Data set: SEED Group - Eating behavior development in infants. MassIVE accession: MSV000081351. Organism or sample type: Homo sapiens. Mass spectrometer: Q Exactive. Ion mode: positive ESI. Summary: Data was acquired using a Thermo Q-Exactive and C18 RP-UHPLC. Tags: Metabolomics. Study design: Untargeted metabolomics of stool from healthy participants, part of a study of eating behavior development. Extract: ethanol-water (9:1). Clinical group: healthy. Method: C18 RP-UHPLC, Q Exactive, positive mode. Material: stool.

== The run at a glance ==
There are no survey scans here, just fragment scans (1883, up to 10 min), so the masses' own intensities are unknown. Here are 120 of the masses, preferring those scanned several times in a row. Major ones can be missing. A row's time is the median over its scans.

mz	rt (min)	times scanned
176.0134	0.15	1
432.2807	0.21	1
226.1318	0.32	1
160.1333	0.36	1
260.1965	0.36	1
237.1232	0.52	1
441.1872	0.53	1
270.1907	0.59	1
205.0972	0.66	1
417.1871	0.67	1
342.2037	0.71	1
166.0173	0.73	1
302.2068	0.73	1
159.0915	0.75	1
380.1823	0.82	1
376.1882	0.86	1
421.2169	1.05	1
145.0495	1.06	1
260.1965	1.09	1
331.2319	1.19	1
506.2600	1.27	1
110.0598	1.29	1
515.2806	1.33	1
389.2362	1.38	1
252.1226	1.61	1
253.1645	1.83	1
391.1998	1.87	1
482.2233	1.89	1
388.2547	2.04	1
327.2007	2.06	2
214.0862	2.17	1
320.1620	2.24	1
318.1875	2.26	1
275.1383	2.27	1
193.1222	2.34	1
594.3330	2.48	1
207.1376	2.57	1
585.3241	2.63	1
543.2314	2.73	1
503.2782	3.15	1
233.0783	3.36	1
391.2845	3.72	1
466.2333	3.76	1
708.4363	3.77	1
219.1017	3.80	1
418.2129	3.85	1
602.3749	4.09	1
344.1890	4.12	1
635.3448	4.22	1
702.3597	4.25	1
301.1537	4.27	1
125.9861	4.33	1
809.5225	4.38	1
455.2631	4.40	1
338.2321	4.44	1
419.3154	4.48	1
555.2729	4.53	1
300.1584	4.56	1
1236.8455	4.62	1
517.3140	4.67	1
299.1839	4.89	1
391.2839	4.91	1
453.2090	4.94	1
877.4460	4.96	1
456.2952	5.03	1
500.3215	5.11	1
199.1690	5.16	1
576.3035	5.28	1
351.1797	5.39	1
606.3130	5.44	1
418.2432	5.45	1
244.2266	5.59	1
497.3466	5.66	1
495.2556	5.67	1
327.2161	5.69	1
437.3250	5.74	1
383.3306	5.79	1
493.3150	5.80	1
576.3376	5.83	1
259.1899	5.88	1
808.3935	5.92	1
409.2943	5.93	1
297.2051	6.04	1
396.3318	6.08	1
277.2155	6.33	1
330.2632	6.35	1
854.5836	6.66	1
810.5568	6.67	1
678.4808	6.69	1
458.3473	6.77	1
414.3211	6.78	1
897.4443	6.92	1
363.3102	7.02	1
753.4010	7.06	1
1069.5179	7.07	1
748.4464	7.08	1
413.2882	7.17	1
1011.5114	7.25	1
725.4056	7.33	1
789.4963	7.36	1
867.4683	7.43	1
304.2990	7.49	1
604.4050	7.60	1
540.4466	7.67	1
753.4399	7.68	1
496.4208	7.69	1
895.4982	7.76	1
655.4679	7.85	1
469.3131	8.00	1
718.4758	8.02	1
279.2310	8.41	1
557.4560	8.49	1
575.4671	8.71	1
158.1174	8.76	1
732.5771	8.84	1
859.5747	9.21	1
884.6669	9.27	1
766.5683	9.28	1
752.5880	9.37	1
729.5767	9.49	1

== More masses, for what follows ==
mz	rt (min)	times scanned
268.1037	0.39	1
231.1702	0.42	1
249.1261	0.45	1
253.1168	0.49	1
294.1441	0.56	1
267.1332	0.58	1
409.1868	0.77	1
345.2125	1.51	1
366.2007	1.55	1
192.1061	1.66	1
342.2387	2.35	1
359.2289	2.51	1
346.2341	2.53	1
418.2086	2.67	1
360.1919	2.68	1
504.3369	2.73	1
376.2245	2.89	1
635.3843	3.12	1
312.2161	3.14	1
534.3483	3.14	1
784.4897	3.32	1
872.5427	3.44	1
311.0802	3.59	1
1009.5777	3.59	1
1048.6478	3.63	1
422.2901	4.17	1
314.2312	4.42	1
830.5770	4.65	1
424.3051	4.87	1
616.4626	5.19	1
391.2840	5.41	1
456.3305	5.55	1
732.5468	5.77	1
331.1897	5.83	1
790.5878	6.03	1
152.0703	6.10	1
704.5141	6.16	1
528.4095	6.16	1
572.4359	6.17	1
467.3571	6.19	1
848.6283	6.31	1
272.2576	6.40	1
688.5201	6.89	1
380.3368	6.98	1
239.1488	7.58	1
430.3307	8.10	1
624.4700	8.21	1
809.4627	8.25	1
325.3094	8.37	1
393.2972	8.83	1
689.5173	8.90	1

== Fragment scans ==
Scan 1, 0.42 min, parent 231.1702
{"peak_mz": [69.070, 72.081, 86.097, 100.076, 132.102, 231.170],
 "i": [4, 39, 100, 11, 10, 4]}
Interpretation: [M+H]+ of C11H22N2O3; a weak lead is H-Ile-Val-OH, CCC(C)C(N)C(=O)NC(C(=O)O)C(C)C or something close to it. Confidence 0.51. Likely class: Carboxylic acids and derivatives.
Peaks: 231.170 C11H23N2O3+ (precursor) | 132.102 C6H14NO2+ (C5H9NO lost) | 100.076 C5H10NO+ | 86.097 C5H12N+ | 72.081 C4H10N+

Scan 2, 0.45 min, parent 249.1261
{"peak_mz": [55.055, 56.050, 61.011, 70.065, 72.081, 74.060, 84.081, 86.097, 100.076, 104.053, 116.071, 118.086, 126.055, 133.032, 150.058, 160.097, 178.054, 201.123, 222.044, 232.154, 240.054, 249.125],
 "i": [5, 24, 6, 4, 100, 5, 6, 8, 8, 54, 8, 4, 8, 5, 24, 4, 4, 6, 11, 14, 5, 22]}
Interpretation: [M+H]+ of C10H20N2O3S; a weak lead is met-val, CSCCC(N)C(=O)NC(C(=O)O)C(C)C or something close to it. Confidence 0.51. Likely class: Carboxylic acids and derivatives.
Peaks: 249.125 C10H21N2O3S+ (precursor) | 201.123 C9H17N2O3+ (CH4S lost) | 178.054 C6H12NO3S+ (C4H9N lost) | 160.097 C7H14NO3+ (C3H7NS lost) | 150.058 C5H12NO2S+ (C5H9NO lost) | 133.032 C5H9O2S+ | 126.055 C6H8NO2+ | 116.071 C5H10NO2+ | 104.053 C4H10NS+ | 100.076 C5H10NO+ | 86.097 C5H12N+ | 84.081 C5H10N+ | 74.060 C3H8NO+ | 72.081 C4H10N+ | 70.065 C4H8N+ | 61.011 C2H5S+ | 56.050 C3H6N+ | 55.055 C4H7+
Candidates for C10H20N2O3S [M+H]+, with the chance of each: met-val, CSCCC(N)C(=O)NC(C(=O)O)C(C)C (0.11) | CSCCC(NC(=O)C(N)C(C)C)C(=O)O (0.05) | other (0.84)

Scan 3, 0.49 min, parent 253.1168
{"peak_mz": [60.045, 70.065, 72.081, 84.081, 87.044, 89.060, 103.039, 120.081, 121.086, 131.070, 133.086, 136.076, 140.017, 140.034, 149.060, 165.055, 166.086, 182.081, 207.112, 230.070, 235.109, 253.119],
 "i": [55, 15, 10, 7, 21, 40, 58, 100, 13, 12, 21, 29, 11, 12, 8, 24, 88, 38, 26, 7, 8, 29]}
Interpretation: Likely Ser-phe, NC(CO)C(=O)NC(Cc1ccccc1)C(=O)O or a close isomer (C12H16N2O4, [M+H]+). Confidence 0.75. Likely class: Carboxylic acids and derivatives.
Peaks: 253.119 C12H17N2O4+ (precursor) | 207.112 C11H15N2O2+ (CH2O2 lost) | 182.081 C9H12NO3+ (C3H5NO lost) | 166.086 C9H12NO2+ (C3H5NO2 lost) | 165.055 C9H9O3+ (C3H8N2O lost) | 149.060 C9H9O2+ | 140.034 C6H6NO3+ | 136.076 C8H10NO+ | 133.086 C6H13O3+ | 131.070 C6H11O3+ | 120.081 C8H10N+ | 103.039 C4H7O3+ | 89.060 C4H9O2+ | 87.044 C4H7O2+ | 84.081 C5H10N+ | 72.081 C4H10N+ | 70.065 C4H8N+ | 60.045 C2H6NO+

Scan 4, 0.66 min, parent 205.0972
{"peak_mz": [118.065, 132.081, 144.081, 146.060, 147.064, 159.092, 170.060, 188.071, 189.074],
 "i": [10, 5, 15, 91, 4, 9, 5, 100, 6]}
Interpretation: Tryptophan, C11H12N2O2, [M+H]+, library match (level 2). SMILES c1cccc2c(CC(N)C(=O)O)c[nH]c12 The spectrum does not separate it from O=C(O)CNCc1c[nH]c2ccccc12. Compound class: Organoheterocyclic compounds / Indoles and derivatives.
Peaks: 188.071 C11H10NO2+ (NH3 lost) | 170.060 C11H8NO+ (H2O + NH3 lost) | 159.092 C10H11N2+ (CH2O2 lost) | 146.060 C9H8NO+ (C2H5NO lost) | 144.081 C10H10N+ (CH3NO2 lost) | 132.081 C9H10N+ (C2H3NO2 lost) | 118.065 C8H8N+ (C3H5NO2 lost)

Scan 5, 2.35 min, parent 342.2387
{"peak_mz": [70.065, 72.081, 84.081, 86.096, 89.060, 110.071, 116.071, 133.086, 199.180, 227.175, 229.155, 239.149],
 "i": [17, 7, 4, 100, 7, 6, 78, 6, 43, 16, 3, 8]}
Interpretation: [M+H]+ of C17H31N3O4; a weak lead is Ile-Ile-Pro, CCC(C)C(N)C(=O)NC(C(=O)N1CCCC1C(=O)O)C(C)CC or something close to it. Confidence 0.52. Likely class: Carboxylic acids and derivatives.
Peaks: 227.175 C12H23N2O2+ | 199.180 C11H23N2O+ | 116.071 C5H10NO2+ | 110.071 C5H8N3+ | 86.096 C5H12N+ | 84.081 C5H10N+ | 72.081 C4H10N+ | 70.065 C4H8N+
Candidates for C17H31N3O4 [M+H]+, with the chance of each: Ile-Ile-Pro, CCC(C)C(N)C(=O)NC(C(=O)N1CCCC1C(=O)O)C(C)CC (0.25) | Ile-Leu-Pro, CCC(C)C(N)C(=O)NC(CC(C)C)C(=O)N1CCCC1C(=O)O (0.08) | Leu-Ile-Pro, CCC(C)C(NC(=O)C(N)CC(C)C)C(=O)N1CCCC1C(=O)O (0.05) | Leu-Leu-Pro, CC(C)CC(N)C(=O)NC(CC(C)C)C(=O)N1CCCC1C(=O)O (0.05) | other (0.57)

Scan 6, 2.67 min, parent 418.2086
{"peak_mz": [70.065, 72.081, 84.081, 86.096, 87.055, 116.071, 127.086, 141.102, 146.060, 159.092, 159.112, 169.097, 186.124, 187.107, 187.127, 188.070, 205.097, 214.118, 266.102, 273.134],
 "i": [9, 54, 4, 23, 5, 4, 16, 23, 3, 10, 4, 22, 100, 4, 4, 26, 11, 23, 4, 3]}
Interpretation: [M+H]+ of C20H27N5O5; a weak lead is CC(C)C(NC(=O)C(N)CC(N)=O)C(=O)NC(Cc1c[nH]c2ccccc12)C(=O)O or something close to it. Confidence 0.58.
Peaks: 266.102 C13H16NO5+ | 214.118 C9H16N3O3+ | 205.097 C11H13N2O2+ | 188.070 C11H10NO2+ | 186.124 C8H16N3O2+ | 169.097 C8H13N2O2+ | 159.112 C7H15N2O2+ | 159.092 C10H11N2+ | 141.102 C7H13N2O+ | 127.086 C6H11N2O+ | 87.055 C3H7N2O+ | 86.096 C5H12N+ | 72.081 C4H10N+ | 70.065 C4H8N+

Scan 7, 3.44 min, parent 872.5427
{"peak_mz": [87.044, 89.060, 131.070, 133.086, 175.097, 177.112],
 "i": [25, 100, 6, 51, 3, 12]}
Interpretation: Likely OCCOCCOCCOCCOCCOCCOCCOCCOCCOCCOCCOCCOCCOCCOCCOCCOCCOCCOCCO (C38H78O20, [M+NH4]+). Confidence 0.73. Likely class: Organooxygen compounds.
Peaks: 177.112 C8H17O4+ (*CCOCCOCCOCCO) | 133.086 C6H13O3+ (*CCOCCOCCO) | 131.070 C6H11O3+ | 89.060 C4H9O2+ (*CCOCCO) | 87.044 C4H7O2+
Candidates for C38H78O20 [M+NH4]+, with the chance of each: OCCOCCOCCOCCOCCOCCOCCOCCOCCOCCOCCOCCOCCOCCOCCOCCOCCOCCOCCO (0.73) | other (0.27)

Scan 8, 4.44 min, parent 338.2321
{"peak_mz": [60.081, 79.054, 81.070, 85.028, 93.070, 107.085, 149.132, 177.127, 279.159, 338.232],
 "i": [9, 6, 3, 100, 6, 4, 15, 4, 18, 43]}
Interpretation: [M+H]+ of CAR 12:3, C19H31NO4 (rule-based lipid annotation).
Peaks: 338.232 C19H32NO4+ (precursor) | 279.159 C16H23O4+ (C3H9N lost) | 149.132 C11H17+ | 93.070 C7H9+ | 85.028 C4H5O2+ | 79.054 C6H7+ | 60.081 C3H10N+

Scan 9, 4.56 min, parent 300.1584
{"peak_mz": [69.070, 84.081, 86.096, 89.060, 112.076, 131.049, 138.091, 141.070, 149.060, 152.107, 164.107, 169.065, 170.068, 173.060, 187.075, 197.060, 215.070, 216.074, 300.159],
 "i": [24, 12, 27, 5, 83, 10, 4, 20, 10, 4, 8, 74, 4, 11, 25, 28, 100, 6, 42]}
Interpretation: Tentatively O=C(C=CC=CC=Cc1ccc(O)c(O)c1)N1CCCCC1 (C18H21NO3, [M+H]+). Confidence 0.56.
Peaks: 300.159 C18H22NO3+ (precursor) | 215.070 C13H11O3+ (C5H11N lost) | 197.060 C13H9O2+ | 187.075 C12H11O2+ | 173.060 C11H9O2+ | 169.065 C12H9O+ | 164.107 C10H14NO+ | 149.060 C9H9O2+ | 141.070 C11H9+ | 131.049 C9H7O+ | 112.076 C6H10NO+ | 86.096 C5H12N+ | 84.081 C5H10N+ | 69.070 C5H9+
Candidates for C18H21NO3 [M+H]+, with the chance of each: O=C(C=CC=CC=Cc1ccc(O)c(O)c1)N1CCCCC1 (0.56) | other (0.44)

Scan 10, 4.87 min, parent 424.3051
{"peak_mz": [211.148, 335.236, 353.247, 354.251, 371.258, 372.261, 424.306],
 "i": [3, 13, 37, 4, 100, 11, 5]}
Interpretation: Likely 3-Dehydrocholic acid, CC(CCC(=O)O)C1CCC2C3C(O)CC4CC(=O)CCC4(C)C3CC(O)C12C or a close isomer (C24H38O5, [M+NH4]+). Confidence 0.88. Likely class: Steroids and steroid derivatives.
Peaks: 424.306 C24H42NO5+ (precursor) | 371.258 C24H35O3+ (2 H2O + NH3 lost) | 353.247 C24H33O2+ | 335.236 C24H31O+
Candidates for C24H38O5 [M+NH4]+, with the chance of each: 3-Dehydrocholic acid, CC(CCC(=O)O)C1CCC2C3C(O)CC4CC(=O)CCC4(C)C3CC(O)C12C (0.31) | other (0.69)

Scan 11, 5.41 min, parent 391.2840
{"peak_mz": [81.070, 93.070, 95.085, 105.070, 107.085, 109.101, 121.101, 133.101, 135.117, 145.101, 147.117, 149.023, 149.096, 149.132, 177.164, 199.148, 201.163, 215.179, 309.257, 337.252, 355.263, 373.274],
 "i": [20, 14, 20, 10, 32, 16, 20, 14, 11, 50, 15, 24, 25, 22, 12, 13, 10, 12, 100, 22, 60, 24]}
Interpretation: [M+H]+, C24H38O4, CC(CCC(=O)O)C1CCC2C3CCC4CC(O)CCC4(C)C3CC(=O)C12C, 12-Ketolithocholic acid [level 2]. (Lipids and lipid-like molecules > Steroids and steroid derivatives).
Peaks: 373.274 C24H37O3+ (H2O lost) | 355.263 C24H35O2+ (2 H2O lost) | 337.252 C24H33O+ (3 H2O lost) | 309.257 C23H33+ | 215.179 C16H23+ | 201.163 C15H21+ | 199.148 C15H19+ | 149.132 C11H17+ | 147.117 C11H15+ | 145.101 C11H13+ | 135.117 C10H15+ | 133.101 C10H13+ | 109.101 C8H13+ | 107.085 C8H11+ | 105.070 C8H9+ | 95.085 C7H11+ | 93.070 C7H9+ | 81.070 C6H9+

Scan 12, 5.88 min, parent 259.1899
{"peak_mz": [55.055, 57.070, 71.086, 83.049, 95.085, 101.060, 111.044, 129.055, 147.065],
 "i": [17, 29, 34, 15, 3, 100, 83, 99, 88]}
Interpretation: Likely Mono(2-ethylhexyl) adipate, CCCCC(CC)COC(=O)CCCCC(=O)O or a close isomer (C14H26O4, [M+H]+). Confidence 0.83. Likely class: Fatty Acyls.
Peaks: 147.065 C6H11O4+ | 129.055 C6H9O3+ | 111.044 C6H7O2+ | 101.060 C5H9O2+ | 83.049 C5H7O+ | 71.086 C5H11+ | 57.070 C4H9+ | 55.055 C4H7+
Candidates for C14H26O4 [M+H]+, with the chance of each: Mono(2-ethylhexyl) adipate, CCCCC(CC)COC(=O)CCCCC(=O)O (0.40) | Diisobutyl adipate, CC(C)COC(=O)CCCCC(=O)OCC(C)C (0.04) | other (0.56)

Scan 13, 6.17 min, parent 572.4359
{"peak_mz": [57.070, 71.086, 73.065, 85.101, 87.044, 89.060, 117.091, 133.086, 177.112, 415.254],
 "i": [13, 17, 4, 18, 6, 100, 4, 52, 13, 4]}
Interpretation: [M+NH4]+ of C28H58O10; a weak lead is CCCCCCCCCCOCCOCCOCCOCCOCCOCCOCCOCCOCCO or something close to it. Confidence 0.54. Likely class: Organooxygen compounds.
Peaks: 177.112 C8H17O4+ | 133.086 C6H13O3+ | 89.060 C4H9O2+ | 87.044 C4H7O2+ | 85.101 C6H13+ | 71.086 C5H11+ | 57.070 C4H9+

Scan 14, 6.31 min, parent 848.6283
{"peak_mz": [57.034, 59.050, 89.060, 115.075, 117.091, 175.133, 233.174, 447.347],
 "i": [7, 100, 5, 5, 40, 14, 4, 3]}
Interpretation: Likely CC(O)COC(C)COC(C)COC(C)COC(C)COC(C)COC(C)COC(C)COC(C)COC(C)COC(C)COC(C)COC(C)COC(C)CO (C42H86O15, [M+NH4]+). Confidence 0.78. Likely class: Organooxygen compounds.
Peaks: 175.133 C9H19O3+ | 117.091 C6H13O2+ | 115.075 C6H11O2+ | 89.060 C4H9O2+ (*COC(C)CO) | 59.050 C3H7O+ | 57.034 C3H5O+
Candidates for C42H86O15 [M+NH4]+, with the chance of each: CC(O)COC(C)COC(C)COC(C)COC(C)COC(C)COC(C)COC(C)COC(C)COC(C)COC(C)COC(C)COC(C)COC(C)CO (0.78) | other (0.22)

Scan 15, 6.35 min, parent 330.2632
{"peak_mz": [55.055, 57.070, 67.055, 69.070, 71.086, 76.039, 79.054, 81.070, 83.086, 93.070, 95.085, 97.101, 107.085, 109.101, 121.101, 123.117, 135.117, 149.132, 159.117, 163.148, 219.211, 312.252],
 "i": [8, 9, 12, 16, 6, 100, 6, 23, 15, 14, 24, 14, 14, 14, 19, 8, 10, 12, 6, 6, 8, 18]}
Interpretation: Putatively 3-hydroxyhexadecanoyl glycine (C18H35NO4, [M+H]+): CCCCCCCCCCCCCC(O)CC(=O)NCC(=O)O Branching and double-bond position are not determined by this spectrum. Belongs to Organic acids and derivatives > Carboxylic acids and derivatives.
Peaks: 312.252 C18H34NO3+ (H2O lost) | 219.211 C16H27+ | 163.148 C12H19+ | 149.132 C11H17+ | 135.117 C10H15+ | 123.117 C9H15+ | 109.101 C8H13+ | 107.085 C8H11+ | 97.101 C7H13+ | 95.085 C7H11+ | 93.070 C7H9+ | 83.086 C6H11+ | 81.070 C6H9+ | 79.054 C6H7+ | 76.039 C2H6NO2+ | 71.086 C5H11+ | 69.070 C5H9+ | 67.055 C5H7+ | 57.070 C4H9+ | 55.055 C4H7+

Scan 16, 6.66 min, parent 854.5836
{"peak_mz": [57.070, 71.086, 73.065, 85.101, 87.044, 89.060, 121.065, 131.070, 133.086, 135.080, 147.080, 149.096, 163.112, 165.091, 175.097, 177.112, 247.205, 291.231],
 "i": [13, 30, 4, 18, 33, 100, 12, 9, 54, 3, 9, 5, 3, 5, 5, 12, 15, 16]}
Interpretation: [M+NH4]+ of C43H80O15; a weak lead is CCCCCCCCCc1ccc(OCCOCCOCCOCCOCCOCCOCCOCCOCCOCCOCCOCCOCCOCCO)cc1 or something close to it. Confidence 0.52. Likely class: Phenol ethers.
Peaks: 291.231 C19H31O2+ | 247.205 C17H27O+ | 177.112 C8H17O4+ | 175.097 C8H15O4+ | 165.091 C10H13O2+ | 149.096 C10H13O+ | 147.080 C10H11O+ | 133.086 C6H13O3+ | 131.070 C6H11O3+ | 121.065 C8H9O+ | 89.060 C4H9O2+ | 87.044 C4H7O2+ | 85.101 C6H13+ | 73.065 C4H9O+ | 71.086 C5H11+ | 57.070 C4H9+
Candidates for C43H80O15 [M+NH4]+, with the chance of each: CCCCCCCCCc1ccc(OCCOCCOCCOCCOCCOCCOCCOCCOCCOCCOCCOCCOCCOCCO)cc1 (0.33) | CCC(C)CCC(CC)c1ccc(OCCOCCOCCOCCOCCOCCOCCOCCOCCOCCOCCOCCOCCOCCO)cc1 (0.06) | CCCCCCC(C)(C)c1ccc(OCCOCCOCCOCCOCCOCCOCCOCCOCCOCCOCCOCCOCCOCCO)cc1 (0.04) | other (0.57)

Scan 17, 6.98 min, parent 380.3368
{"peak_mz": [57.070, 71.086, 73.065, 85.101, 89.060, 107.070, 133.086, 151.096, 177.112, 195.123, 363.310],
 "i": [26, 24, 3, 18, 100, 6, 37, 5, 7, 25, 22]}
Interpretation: Likely 3,6,9,12-Tetraoxatetracosan-1-ol, CCCCCCCCCCCCOCCOCCOCCOCCO or a close isomer (C20H42O5, [M+NH4]+). Confidence 0.80. Likely class: Organooxygen compounds.
Peaks: 363.310 C20H43O5+ (NH3 lost) | 195.123 C8H19O5+ | 151.096 C6H15O4+ | 107.070 C4H11O3+ | 85.101 C6H13+ | 71.086 C5H11+ | 57.070 C4H9+

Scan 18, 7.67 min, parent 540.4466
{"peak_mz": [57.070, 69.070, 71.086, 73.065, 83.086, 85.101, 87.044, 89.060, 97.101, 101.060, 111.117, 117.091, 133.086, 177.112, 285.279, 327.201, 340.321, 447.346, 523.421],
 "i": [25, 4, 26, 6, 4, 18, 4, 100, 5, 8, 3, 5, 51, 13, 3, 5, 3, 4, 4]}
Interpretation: [M+NH4]+ of C28H58O8; a weak lead is CCCCCCCCCCCCCCOCCOCCOCCOCCOCCOCCOCCO or something close to it. Confidence 0.52. Likely class: Organooxygen compounds.
Peaks: 523.421 C28H59O8+ (NH3 lost) | 327.201 C14H31O8+ | 117.091 C6H13O2+ | 101.060 C5H9O2+ | 97.101 C7H13+ | 85.101 C6H13+ | 83.086 C6H11+ | 73.065 C4H9O+ | 71.086 C5H11+ | 57.070 C4H9+

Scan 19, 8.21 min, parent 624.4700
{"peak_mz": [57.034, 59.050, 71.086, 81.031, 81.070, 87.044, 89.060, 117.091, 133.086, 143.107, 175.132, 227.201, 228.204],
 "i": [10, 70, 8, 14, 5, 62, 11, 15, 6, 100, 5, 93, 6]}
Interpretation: [M+NH4]+ of C32H62O10; a weak lead is CCCCCCCCCCCC(=O)OCCOCCOCCOCCOCCOCCOCCOC(=O)CCCCC or something close to it. Confidence 0.60.
Peaks: 227.201 C14H27O2+ | 175.132 C9H19O3+ | 143.107 C8H15O2+ | 133.086 C6H13O3+ | 117.091 C6H13O2+ | 89.060 C4H9O2+ | 87.044 C4H7O2+ | 81.070 C6H9+ | 71.086 C5H11+ | 59.050 C3H7O+ | 57.034 C3H5O+

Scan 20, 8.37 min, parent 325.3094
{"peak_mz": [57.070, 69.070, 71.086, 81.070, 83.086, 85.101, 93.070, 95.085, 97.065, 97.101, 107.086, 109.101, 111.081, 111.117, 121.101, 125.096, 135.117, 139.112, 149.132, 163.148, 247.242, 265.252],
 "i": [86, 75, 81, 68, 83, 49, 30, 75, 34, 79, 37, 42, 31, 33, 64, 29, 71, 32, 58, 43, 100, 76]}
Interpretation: [M+H-H2O]+ of C21H42O3; a weak lead is methyl 7-hydroxyicosanoate, CCCCCCCCCCCCCC(O)CCCCCC(=O)OC or something close to it. Confidence 0.51. Likely class: Fatty Acyls.
Peaks: 265.252 C18H33O+ (C3H8O lost) | 247.242 C18H31+ | 163.148 C12H19+ | 149.132 C11H17+ | 139.112 C9H15O+ | 135.117 C10H15+ | 125.096 C8H13O+ | 111.117 C8H15+ | 111.081 C7H11O+ | 109.101 C8H13+ | 107.086 C8H11+ | 97.101 C7H13+ | 97.065 C6H9O+ | 95.085 C7H11+ | 93.070 C7H9+ | 85.101 C6H13+ | 83.086 C6H11+ | 81.070 C6H9+ | 71.086 C5H11+ | 69.070 C5H9+ | 57.070 C4H9+

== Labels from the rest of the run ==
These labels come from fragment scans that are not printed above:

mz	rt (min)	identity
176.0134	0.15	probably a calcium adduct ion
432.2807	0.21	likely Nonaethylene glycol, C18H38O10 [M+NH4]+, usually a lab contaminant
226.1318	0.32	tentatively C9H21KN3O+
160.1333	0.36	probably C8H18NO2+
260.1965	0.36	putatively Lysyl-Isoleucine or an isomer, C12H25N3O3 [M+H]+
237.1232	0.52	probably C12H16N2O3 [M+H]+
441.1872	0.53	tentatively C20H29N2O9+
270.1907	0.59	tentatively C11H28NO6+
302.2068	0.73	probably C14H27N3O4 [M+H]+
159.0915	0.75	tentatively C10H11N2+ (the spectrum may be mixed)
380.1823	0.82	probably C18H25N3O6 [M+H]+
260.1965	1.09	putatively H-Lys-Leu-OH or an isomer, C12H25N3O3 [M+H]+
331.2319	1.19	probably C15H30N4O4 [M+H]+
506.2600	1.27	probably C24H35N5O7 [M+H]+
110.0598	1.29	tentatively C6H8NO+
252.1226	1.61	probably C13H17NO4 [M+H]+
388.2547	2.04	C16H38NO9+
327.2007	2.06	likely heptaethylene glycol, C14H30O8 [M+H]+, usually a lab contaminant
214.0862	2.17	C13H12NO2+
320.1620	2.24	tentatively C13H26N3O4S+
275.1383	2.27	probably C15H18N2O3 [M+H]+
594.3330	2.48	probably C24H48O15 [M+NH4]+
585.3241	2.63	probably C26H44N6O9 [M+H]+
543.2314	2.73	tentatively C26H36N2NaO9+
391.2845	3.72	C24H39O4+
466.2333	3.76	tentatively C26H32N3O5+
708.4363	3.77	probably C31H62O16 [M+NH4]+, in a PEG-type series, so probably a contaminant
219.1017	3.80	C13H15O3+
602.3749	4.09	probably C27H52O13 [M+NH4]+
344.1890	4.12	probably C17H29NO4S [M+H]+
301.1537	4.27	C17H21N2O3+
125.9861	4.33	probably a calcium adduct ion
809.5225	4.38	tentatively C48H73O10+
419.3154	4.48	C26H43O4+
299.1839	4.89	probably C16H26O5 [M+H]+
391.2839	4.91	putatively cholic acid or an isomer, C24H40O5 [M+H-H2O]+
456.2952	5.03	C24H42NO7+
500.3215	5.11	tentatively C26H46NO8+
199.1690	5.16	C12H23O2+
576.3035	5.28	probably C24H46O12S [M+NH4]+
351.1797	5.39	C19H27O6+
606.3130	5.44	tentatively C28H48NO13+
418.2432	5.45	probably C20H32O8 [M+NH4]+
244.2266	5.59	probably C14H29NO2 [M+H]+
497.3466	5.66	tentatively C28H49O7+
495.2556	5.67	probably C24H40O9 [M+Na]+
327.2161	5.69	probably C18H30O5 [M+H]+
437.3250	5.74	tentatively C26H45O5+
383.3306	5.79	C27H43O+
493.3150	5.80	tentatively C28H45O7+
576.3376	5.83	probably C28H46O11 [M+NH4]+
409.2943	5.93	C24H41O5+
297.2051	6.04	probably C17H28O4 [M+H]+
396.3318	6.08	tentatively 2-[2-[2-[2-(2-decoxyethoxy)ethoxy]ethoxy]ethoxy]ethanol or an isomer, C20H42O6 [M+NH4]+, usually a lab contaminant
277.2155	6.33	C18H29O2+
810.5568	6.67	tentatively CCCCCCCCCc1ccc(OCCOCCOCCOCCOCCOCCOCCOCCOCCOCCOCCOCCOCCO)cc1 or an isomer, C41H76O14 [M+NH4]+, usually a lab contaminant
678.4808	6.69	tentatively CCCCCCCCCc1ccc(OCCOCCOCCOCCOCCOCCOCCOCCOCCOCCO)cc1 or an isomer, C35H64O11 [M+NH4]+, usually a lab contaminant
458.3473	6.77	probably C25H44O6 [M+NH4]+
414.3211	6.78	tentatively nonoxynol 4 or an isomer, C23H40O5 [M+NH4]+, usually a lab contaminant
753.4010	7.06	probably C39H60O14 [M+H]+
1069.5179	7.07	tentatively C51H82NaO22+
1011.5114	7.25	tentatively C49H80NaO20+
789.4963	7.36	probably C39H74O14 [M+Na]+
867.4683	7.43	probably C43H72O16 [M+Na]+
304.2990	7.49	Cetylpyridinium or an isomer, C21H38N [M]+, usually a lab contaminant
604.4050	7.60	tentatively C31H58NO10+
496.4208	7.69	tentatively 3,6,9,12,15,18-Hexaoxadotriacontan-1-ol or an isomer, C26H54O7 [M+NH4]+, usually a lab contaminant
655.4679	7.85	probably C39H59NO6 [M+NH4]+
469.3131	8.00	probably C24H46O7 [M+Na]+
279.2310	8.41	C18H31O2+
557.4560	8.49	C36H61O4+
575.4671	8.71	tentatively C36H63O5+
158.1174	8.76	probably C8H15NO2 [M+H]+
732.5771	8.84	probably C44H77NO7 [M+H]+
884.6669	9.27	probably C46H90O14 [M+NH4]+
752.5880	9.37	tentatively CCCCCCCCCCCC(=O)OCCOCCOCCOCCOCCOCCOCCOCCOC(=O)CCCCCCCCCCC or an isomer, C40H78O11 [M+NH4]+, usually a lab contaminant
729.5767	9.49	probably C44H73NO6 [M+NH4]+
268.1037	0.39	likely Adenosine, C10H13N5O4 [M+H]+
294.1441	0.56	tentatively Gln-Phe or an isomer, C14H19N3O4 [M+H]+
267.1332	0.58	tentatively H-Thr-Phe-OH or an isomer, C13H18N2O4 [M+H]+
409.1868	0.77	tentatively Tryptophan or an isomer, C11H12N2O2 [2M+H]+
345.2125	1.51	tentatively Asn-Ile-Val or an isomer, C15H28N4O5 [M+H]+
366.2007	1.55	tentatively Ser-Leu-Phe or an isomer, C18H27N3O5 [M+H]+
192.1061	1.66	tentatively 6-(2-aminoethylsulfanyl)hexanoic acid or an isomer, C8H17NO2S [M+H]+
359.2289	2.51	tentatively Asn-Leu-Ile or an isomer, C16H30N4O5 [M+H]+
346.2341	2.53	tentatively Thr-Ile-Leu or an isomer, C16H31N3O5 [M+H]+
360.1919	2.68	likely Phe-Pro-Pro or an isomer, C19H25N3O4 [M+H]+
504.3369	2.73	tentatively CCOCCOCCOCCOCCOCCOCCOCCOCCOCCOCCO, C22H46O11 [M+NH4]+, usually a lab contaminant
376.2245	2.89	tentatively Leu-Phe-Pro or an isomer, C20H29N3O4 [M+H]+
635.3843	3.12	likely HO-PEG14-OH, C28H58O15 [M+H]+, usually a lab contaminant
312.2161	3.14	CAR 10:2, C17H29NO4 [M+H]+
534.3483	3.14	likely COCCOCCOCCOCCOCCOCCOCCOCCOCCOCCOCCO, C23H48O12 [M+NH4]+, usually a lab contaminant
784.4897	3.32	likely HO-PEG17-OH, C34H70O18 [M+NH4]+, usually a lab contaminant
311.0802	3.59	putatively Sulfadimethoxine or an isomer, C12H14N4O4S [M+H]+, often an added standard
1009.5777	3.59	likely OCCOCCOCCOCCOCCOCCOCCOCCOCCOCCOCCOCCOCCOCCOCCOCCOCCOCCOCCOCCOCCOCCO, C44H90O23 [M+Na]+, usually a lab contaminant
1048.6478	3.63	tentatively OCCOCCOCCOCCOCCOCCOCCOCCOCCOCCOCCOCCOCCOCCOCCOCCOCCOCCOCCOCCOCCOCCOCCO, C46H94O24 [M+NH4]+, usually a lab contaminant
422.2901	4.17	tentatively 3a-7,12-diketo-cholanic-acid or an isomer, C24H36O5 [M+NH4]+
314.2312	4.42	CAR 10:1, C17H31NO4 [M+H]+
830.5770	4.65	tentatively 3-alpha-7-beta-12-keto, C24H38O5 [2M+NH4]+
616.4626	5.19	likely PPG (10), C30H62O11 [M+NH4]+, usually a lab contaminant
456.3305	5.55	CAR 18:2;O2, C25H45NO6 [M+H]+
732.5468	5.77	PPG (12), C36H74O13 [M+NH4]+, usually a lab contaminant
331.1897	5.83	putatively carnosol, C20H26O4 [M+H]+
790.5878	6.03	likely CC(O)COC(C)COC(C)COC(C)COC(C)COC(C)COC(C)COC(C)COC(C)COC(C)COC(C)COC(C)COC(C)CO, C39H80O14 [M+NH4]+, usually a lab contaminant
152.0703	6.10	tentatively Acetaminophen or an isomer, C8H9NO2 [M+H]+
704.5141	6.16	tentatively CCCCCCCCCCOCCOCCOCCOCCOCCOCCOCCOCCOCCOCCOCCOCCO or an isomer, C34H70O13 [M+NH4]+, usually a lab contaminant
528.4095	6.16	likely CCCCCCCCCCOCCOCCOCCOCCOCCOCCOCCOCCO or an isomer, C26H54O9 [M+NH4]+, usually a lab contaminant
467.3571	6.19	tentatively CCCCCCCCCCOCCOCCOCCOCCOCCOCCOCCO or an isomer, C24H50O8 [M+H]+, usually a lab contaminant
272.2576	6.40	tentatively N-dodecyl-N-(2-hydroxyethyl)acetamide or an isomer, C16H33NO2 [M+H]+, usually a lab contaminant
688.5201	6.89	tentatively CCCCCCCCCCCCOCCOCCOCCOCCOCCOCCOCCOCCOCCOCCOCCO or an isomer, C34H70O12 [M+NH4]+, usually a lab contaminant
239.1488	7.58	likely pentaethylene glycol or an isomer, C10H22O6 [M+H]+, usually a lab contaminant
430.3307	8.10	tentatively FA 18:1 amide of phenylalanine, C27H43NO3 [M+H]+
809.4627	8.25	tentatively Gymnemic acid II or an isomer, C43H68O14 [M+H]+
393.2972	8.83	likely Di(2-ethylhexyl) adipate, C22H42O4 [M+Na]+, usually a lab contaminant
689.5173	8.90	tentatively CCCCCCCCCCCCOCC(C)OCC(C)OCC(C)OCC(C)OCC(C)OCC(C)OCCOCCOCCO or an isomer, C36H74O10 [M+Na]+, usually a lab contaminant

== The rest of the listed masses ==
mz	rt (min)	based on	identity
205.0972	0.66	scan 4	putatively Tryptophan or an isomer, C11H12N2O2 [M+H]+
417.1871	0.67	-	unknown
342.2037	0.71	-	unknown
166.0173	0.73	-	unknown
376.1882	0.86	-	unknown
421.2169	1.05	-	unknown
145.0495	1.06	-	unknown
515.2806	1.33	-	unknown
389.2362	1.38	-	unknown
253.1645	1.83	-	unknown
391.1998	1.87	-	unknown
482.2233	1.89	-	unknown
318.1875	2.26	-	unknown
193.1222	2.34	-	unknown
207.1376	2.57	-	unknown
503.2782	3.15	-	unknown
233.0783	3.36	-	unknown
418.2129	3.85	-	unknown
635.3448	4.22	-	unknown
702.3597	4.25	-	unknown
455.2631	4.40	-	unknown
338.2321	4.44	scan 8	CAR 12:3, C19H31NO4 [M+H]+
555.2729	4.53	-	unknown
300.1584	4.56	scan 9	tentatively O=C(C=CC=CC=Cc1ccc(O)c(O)c1)N1CCCCC1, C18H21NO3 [M+H]+
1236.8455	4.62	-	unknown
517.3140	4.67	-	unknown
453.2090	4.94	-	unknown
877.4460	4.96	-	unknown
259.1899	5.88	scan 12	likely Mono(2-ethylhexyl) adipate or an isomer, C14H26O4 [M+H]+, usually a lab contaminant
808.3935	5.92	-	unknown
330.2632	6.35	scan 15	putatively 3-hydroxyhexadecanoyl glycine or an isomer, C18H35NO4 [M+H]+
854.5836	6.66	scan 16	tentatively CCCCCCCCCc1ccc(OCCOCCOCCOCCOCCOCCOCCOCCOCCOCCOCCOCCOCCOCCO)cc1 or an isomer, C43H80O15 [M+NH4]+, usually a lab contaminant
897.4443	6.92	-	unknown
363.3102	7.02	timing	probably [M+H]+ of the molecule that gives 380.3368 (likely 3,6,9,12-Tetraoxatetracosan-1-ol or an isomer), usually a lab contaminant
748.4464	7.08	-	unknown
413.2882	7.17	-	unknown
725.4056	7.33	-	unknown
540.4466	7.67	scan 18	tentatively CCCCCCCCCCCCCCOCCOCCOCCOCCOCCOCCOCCO or an isomer, C28H58O8 [M+NH4]+, usually a lab contaminant
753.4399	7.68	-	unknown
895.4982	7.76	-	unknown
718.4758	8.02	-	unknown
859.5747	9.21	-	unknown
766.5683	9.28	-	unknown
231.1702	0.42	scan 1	tentatively H-Ile-Val-OH or an isomer, C11H22N2O3 [M+H]+
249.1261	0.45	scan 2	tentatively met-val or an isomer, C10H20N2O3S [M+H]+
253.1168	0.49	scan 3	likely Ser-phe or an isomer, C12H16N2O4 [M+H]+
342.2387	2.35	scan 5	tentatively Ile-Ile-Pro or an isomer, C17H31N3O4 [M+H]+
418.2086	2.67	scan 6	tentatively CC(C)C(NC(=O)C(N)CC(N)=O)C(=O)NC(Cc1c[nH]c2ccccc12)C(=O)O or an isomer, C20H27N5O5 [M+H]+
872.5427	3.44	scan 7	likely OCCOCCOCCOCCOCCOCCOCCOCCOCCOCCOCCOCCOCCOCCOCCOCCOCCOCCOCCO, C38H78O20 [M+NH4]+, usually a lab contaminant
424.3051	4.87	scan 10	likely 3-Dehydrocholic acid or an isomer, C24H38O5 [M+NH4]+
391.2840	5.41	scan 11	putatively 12-Ketolithocholic acid, C24H38O4 [M+H]+
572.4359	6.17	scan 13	tentatively CCCCCCCCCCOCCOCCOCCOCCOCCOCCOCCOCCOCCO or an isomer, C28H58O10 [M+NH4]+, usually a lab contaminant
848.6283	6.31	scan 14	likely CC(O)COC(C)COC(C)COC(C)COC(C)COC(C)COC(C)COC(C)COC(C)COC(C)COC(C)COC(C)COC(C)COC(C)CO, C42H86O15 [M+NH4]+, usually a lab contaminant
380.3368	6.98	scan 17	likely 3,6,9,12-Tetraoxatetracosan-1-ol or an isomer, C20H42O5 [M+NH4]+, usually a lab contaminant
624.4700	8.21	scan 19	tentatively CCCCCCCCCCCC(=O)OCCOCCOCCOCCOCCOCCOCCOC(=O)CCCCC or an isomer, C32H62O10 [M+NH4]+, usually a lab contaminant
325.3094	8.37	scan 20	tentatively methyl 7-hydroxyicosanoate or an isomer, C21H42O3 [M+H-H2O]+

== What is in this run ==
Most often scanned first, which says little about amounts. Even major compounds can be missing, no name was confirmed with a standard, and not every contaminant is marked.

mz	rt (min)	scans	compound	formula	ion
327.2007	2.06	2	likely heptaethylene glycol, usually a lab contaminant	C14H30O8	[M+H]+
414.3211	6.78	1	tentatively nonoxynol 4 or an isomer, usually a lab contaminant	C23H40O5	[M+NH4]+
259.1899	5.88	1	likely Mono(2-ethylhexyl) adipate or an isomer, usually a lab contaminant	C14H26O4	[M+H]+
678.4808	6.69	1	tentatively CCCCCCCCCc1ccc(OCCOCCOCCOCCOCCOCCOCCOCCOCCOCCO)cc1 or an isomer, usually a lab contaminant	C35H64O11	[M+NH4]+
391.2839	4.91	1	putatively cholic acid or an isomer	C24H40O5	[M+H-H2O]+
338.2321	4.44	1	CAR 12:3	C19H31NO4	[M+H]+
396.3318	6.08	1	tentatively 2-[2-[2-[2-(2-decoxyethoxy)ethoxy]ethoxy]ethoxy]ethanol or an isomer, usually a lab contaminant	C20H42O6	[M+NH4]+
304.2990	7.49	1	Cetylpyridinium or an isomer, usually a lab contaminant	C21H38N	[M]+
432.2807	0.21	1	likely Nonaethylene glycol, usually a lab contaminant	C18H38O10	[M+NH4]+
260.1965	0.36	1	putatively Lysyl-Isoleucine or an isomer	C12H25N3O3	[M+H]+
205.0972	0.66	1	putatively Tryptophan or an isomer	C11H12N2O2	[M+H]+
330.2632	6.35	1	putatively 3-hydroxyhexadecanoyl glycine or an isomer	C18H35NO4	[M+H]+
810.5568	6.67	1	tentatively CCCCCCCCCc1ccc(OCCOCCOCCOCCOCCOCCOCCOCCOCCOCCOCCOCCOCCO)cc1 or an isomer, usually a lab contaminant	C41H76O14	[M+NH4]+
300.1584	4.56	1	tentatively O=C(C=CC=CC=Cc1ccc(O)c(O)c1)N1CCCCC1	C18H21NO3	[M+H]+
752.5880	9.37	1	tentatively CCCCCCCCCCCC(=O)OCCOCCOCCOCCOCCOCCOCCOCCOC(=O)CCCCCCCCCCC or an isomer, usually a lab contaminant	C40H78O11	[M+NH4]+
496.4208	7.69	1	tentatively 3,6,9,12,15,18-Hexaoxadotriacontan-1-ol or an isomer, usually a lab contaminant	C26H54O7	[M+NH4]+
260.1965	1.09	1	putatively H-Lys-Leu-OH or an isomer	C12H25N3O3	[M+H]+
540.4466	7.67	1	tentatively CCCCCCCCCCCCCCOCCOCCOCCOCCOCCOCCOCCO or an isomer, usually a lab contaminant	C28H58O8	[M+NH4]+
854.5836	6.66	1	tentatively CCCCCCCCCc1ccc(OCCOCCOCCOCCOCCOCCOCCOCCOCCOCCOCCOCCOCCOCCO)cc1 or an isomer, usually a lab contaminant	C43H80O15	[M+NH4]+
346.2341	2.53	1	tentatively Thr-Ile-Leu or an isomer	C16H31N3O5	[M+H]+
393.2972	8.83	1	likely Di(2-ethylhexyl) adipate, usually a lab contaminant	C22H42O4	[M+Na]+
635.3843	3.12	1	likely HO-PEG14-OH, usually a lab contaminant	C28H58O15	[M+H]+
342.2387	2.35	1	tentatively Ile-Ile-Pro or an isomer	C17H31N3O4	[M+H]+
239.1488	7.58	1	likely pentaethylene glycol or an isomer, usually a lab contaminant	C10H22O6	[M+H]+
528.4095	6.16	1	likely CCCCCCCCCCOCCOCCOCCOCCOCCOCCOCCOCCO or an isomer, usually a lab contaminant	C26H54O9	[M+NH4]+
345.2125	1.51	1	tentatively Asn-Ile-Val or an isomer	C15H28N4O5	[M+H]+
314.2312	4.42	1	CAR 10:1	C17H31NO4	[M+H]+
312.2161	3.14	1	CAR 10:2	C17H29NO4	[M+H]+
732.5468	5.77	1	PPG (12), usually a lab contaminant	C36H74O13	[M+NH4]+
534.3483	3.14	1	likely COCCOCCOCCOCCOCCOCCOCCOCCOCCOCCOCCO, usually a lab contaminant	C23H48O12	[M+NH4]+
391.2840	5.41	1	putatively 12-Ketolithocholic acid	C24H38O4	[M+H]+
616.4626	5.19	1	likely PPG (10), usually a lab contaminant	C30H62O11	[M+NH4]+
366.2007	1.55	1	tentatively Ser-Leu-Phe or an isomer	C18H27N3O5	[M+H]+
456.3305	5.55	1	CAR 18:2;O2	C25H45NO6	[M+H]+
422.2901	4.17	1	tentatively 3a-7,12-diketo-cholanic-acid or an isomer	C24H36O5	[M+NH4]+
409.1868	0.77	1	tentatively Tryptophan or an isomer	C11H12N2O2	[2M+H]+
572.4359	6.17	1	tentatively CCCCCCCCCCOCCOCCOCCOCCOCCOCCOCCOCCOCCO or an isomer, usually a lab contaminant	C28H58O10	[M+NH4]+
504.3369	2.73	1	tentatively CCOCCOCCOCCOCCOCCOCCOCCOCCOCCOCCO, usually a lab contaminant	C22H46O11	[M+NH4]+
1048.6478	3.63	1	tentatively OCCOCCOCCOCCOCCOCCOCCOCCOCCOCCOCCOCCOCCOCCOCCOCCOCCOCCOCCOCCOCCOCCOCCO, usually a lab contaminant	C46H94O24	[M+NH4]+
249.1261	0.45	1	tentatively met-val or an isomer	C10H20N2O3S	[M+H]+
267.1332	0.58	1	tentatively H-Thr-Phe-OH or an isomer	C13H18N2O4	[M+H]+
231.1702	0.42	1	tentatively H-Ile-Val-OH or an isomer	C11H22N2O3	[M+H]+
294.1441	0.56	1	tentatively Gln-Phe or an isomer	C14H19N3O4	[M+H]+
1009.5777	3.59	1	likely OCCOCCOCCOCCOCCOCCOCCOCCOCCOCCOCCOCCOCCOCCOCCOCCOCCOCCOCCOCCOCCOCCO, usually a lab contaminant	C44H90O23	[M+Na]+
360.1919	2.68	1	likely Phe-Pro-Pro or an isomer	C19H25N3O4	[M+H]+
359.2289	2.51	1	tentatively Asn-Leu-Ile or an isomer	C16H30N4O5	[M+H]+
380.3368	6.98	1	likely 3,6,9,12-Tetraoxatetracosan-1-ol or an isomer, usually a lab contaminant	C20H42O5	[M+NH4]+
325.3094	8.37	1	tentatively methyl 7-hydroxyicosanoate or an isomer	C21H42O3	[M+H-H2O]+
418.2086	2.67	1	tentatively CC(C)C(NC(=O)C(N)CC(N)=O)C(=O)NC(Cc1c[nH]c2ccccc12)C(=O)O or an isomer	C20H27N5O5	[M+H]+
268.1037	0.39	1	likely Adenosine	C10H13N5O4	[M+H]+
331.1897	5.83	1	putatively carnosol	C20H26O4	[M+H]+
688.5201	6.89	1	tentatively CCCCCCCCCCCCOCCOCCOCCOCCOCCOCCOCCOCCOCCOCCOCCO or an isomer, usually a lab contaminant	C34H70O12	[M+NH4]+
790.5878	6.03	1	likely CC(O)COC(C)COC(C)COC(C)COC(C)COC(C)COC(C)COC(C)COC(C)COC(C)COC(C)COC(C)COC(C)CO, usually a lab contaminant	C39H80O14	[M+NH4]+
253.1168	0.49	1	likely Ser-phe or an isomer	C12H16N2O4	[M+H]+
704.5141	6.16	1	tentatively CCCCCCCCCCOCCOCCOCCOCCOCCOCCOCCOCCOCCOCCOCCOCCO or an isomer, usually a lab contaminant	C34H70O13	[M+NH4]+
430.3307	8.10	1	tentatively FA 18:1 amide of phenylalanine	C27H43NO3	[M+H]+
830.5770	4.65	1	tentatively 3-alpha-7-beta-12-keto	C24H38O5	[2M+NH4]+
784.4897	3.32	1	likely HO-PEG17-OH, usually a lab contaminant	C34H70O18	[M+NH4]+
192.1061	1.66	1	tentatively 6-(2-aminoethylsulfanyl)hexanoic acid or an isomer	C8H17NO2S	[M+H]+
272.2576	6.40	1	tentatively N-dodecyl-N-(2-hydroxyethyl)acetamide or an isomer, usually a lab contaminant	C16H33NO2	[M+H]+
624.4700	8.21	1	tentatively CCCCCCCCCCCC(=O)OCCOCCOCCOCCOCCOCCOCCOC(=O)CCCCC or an isomer, usually a lab contaminant	C32H62O10	[M+NH4]+
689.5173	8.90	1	tentatively CCCCCCCCCCCCOCC(C)OCC(C)OCC(C)OCC(C)OCC(C)OCC(C)OCCOCCOCCO or an isomer, usually a lab contaminant	C36H74O10	[M+Na]+
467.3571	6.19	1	tentatively CCCCCCCCCCOCCOCCOCCOCCOCCOCCOCCO or an isomer, usually a lab contaminant	C24H50O8	[M+H]+
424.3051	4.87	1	likely 3-Dehydrocholic acid or an isomer	C24H38O5	[M+NH4]+
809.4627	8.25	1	tentatively Gymnemic acid II or an isomer	C43H68O14	[M+H]+
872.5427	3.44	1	likely OCCOCCOCCOCCOCCOCCOCCOCCOCCOCCOCCOCCOCCOCCOCCOCCOCCOCCOCCO, usually a lab contaminant	C38H78O20	[M+NH4]+
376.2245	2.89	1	tentatively Leu-Phe-Pro or an isomer	C20H29N3O4	[M+H]+
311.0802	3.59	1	putatively Sulfadimethoxine or an isomer, often an added standard	C12H14N4O4S	[M+H]+
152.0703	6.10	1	tentatively Acetaminophen or an isomer	C8H9NO2	[M+H]+
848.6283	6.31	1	likely CC(O)COC(C)COC(C)COC(C)COC(C)COC(C)COC(C)COC(C)COC(C)COC(C)COC(C)COC(C)COC(C)COC(C)CO, usually a lab contaminant	C42H86O15	[M+NH4]+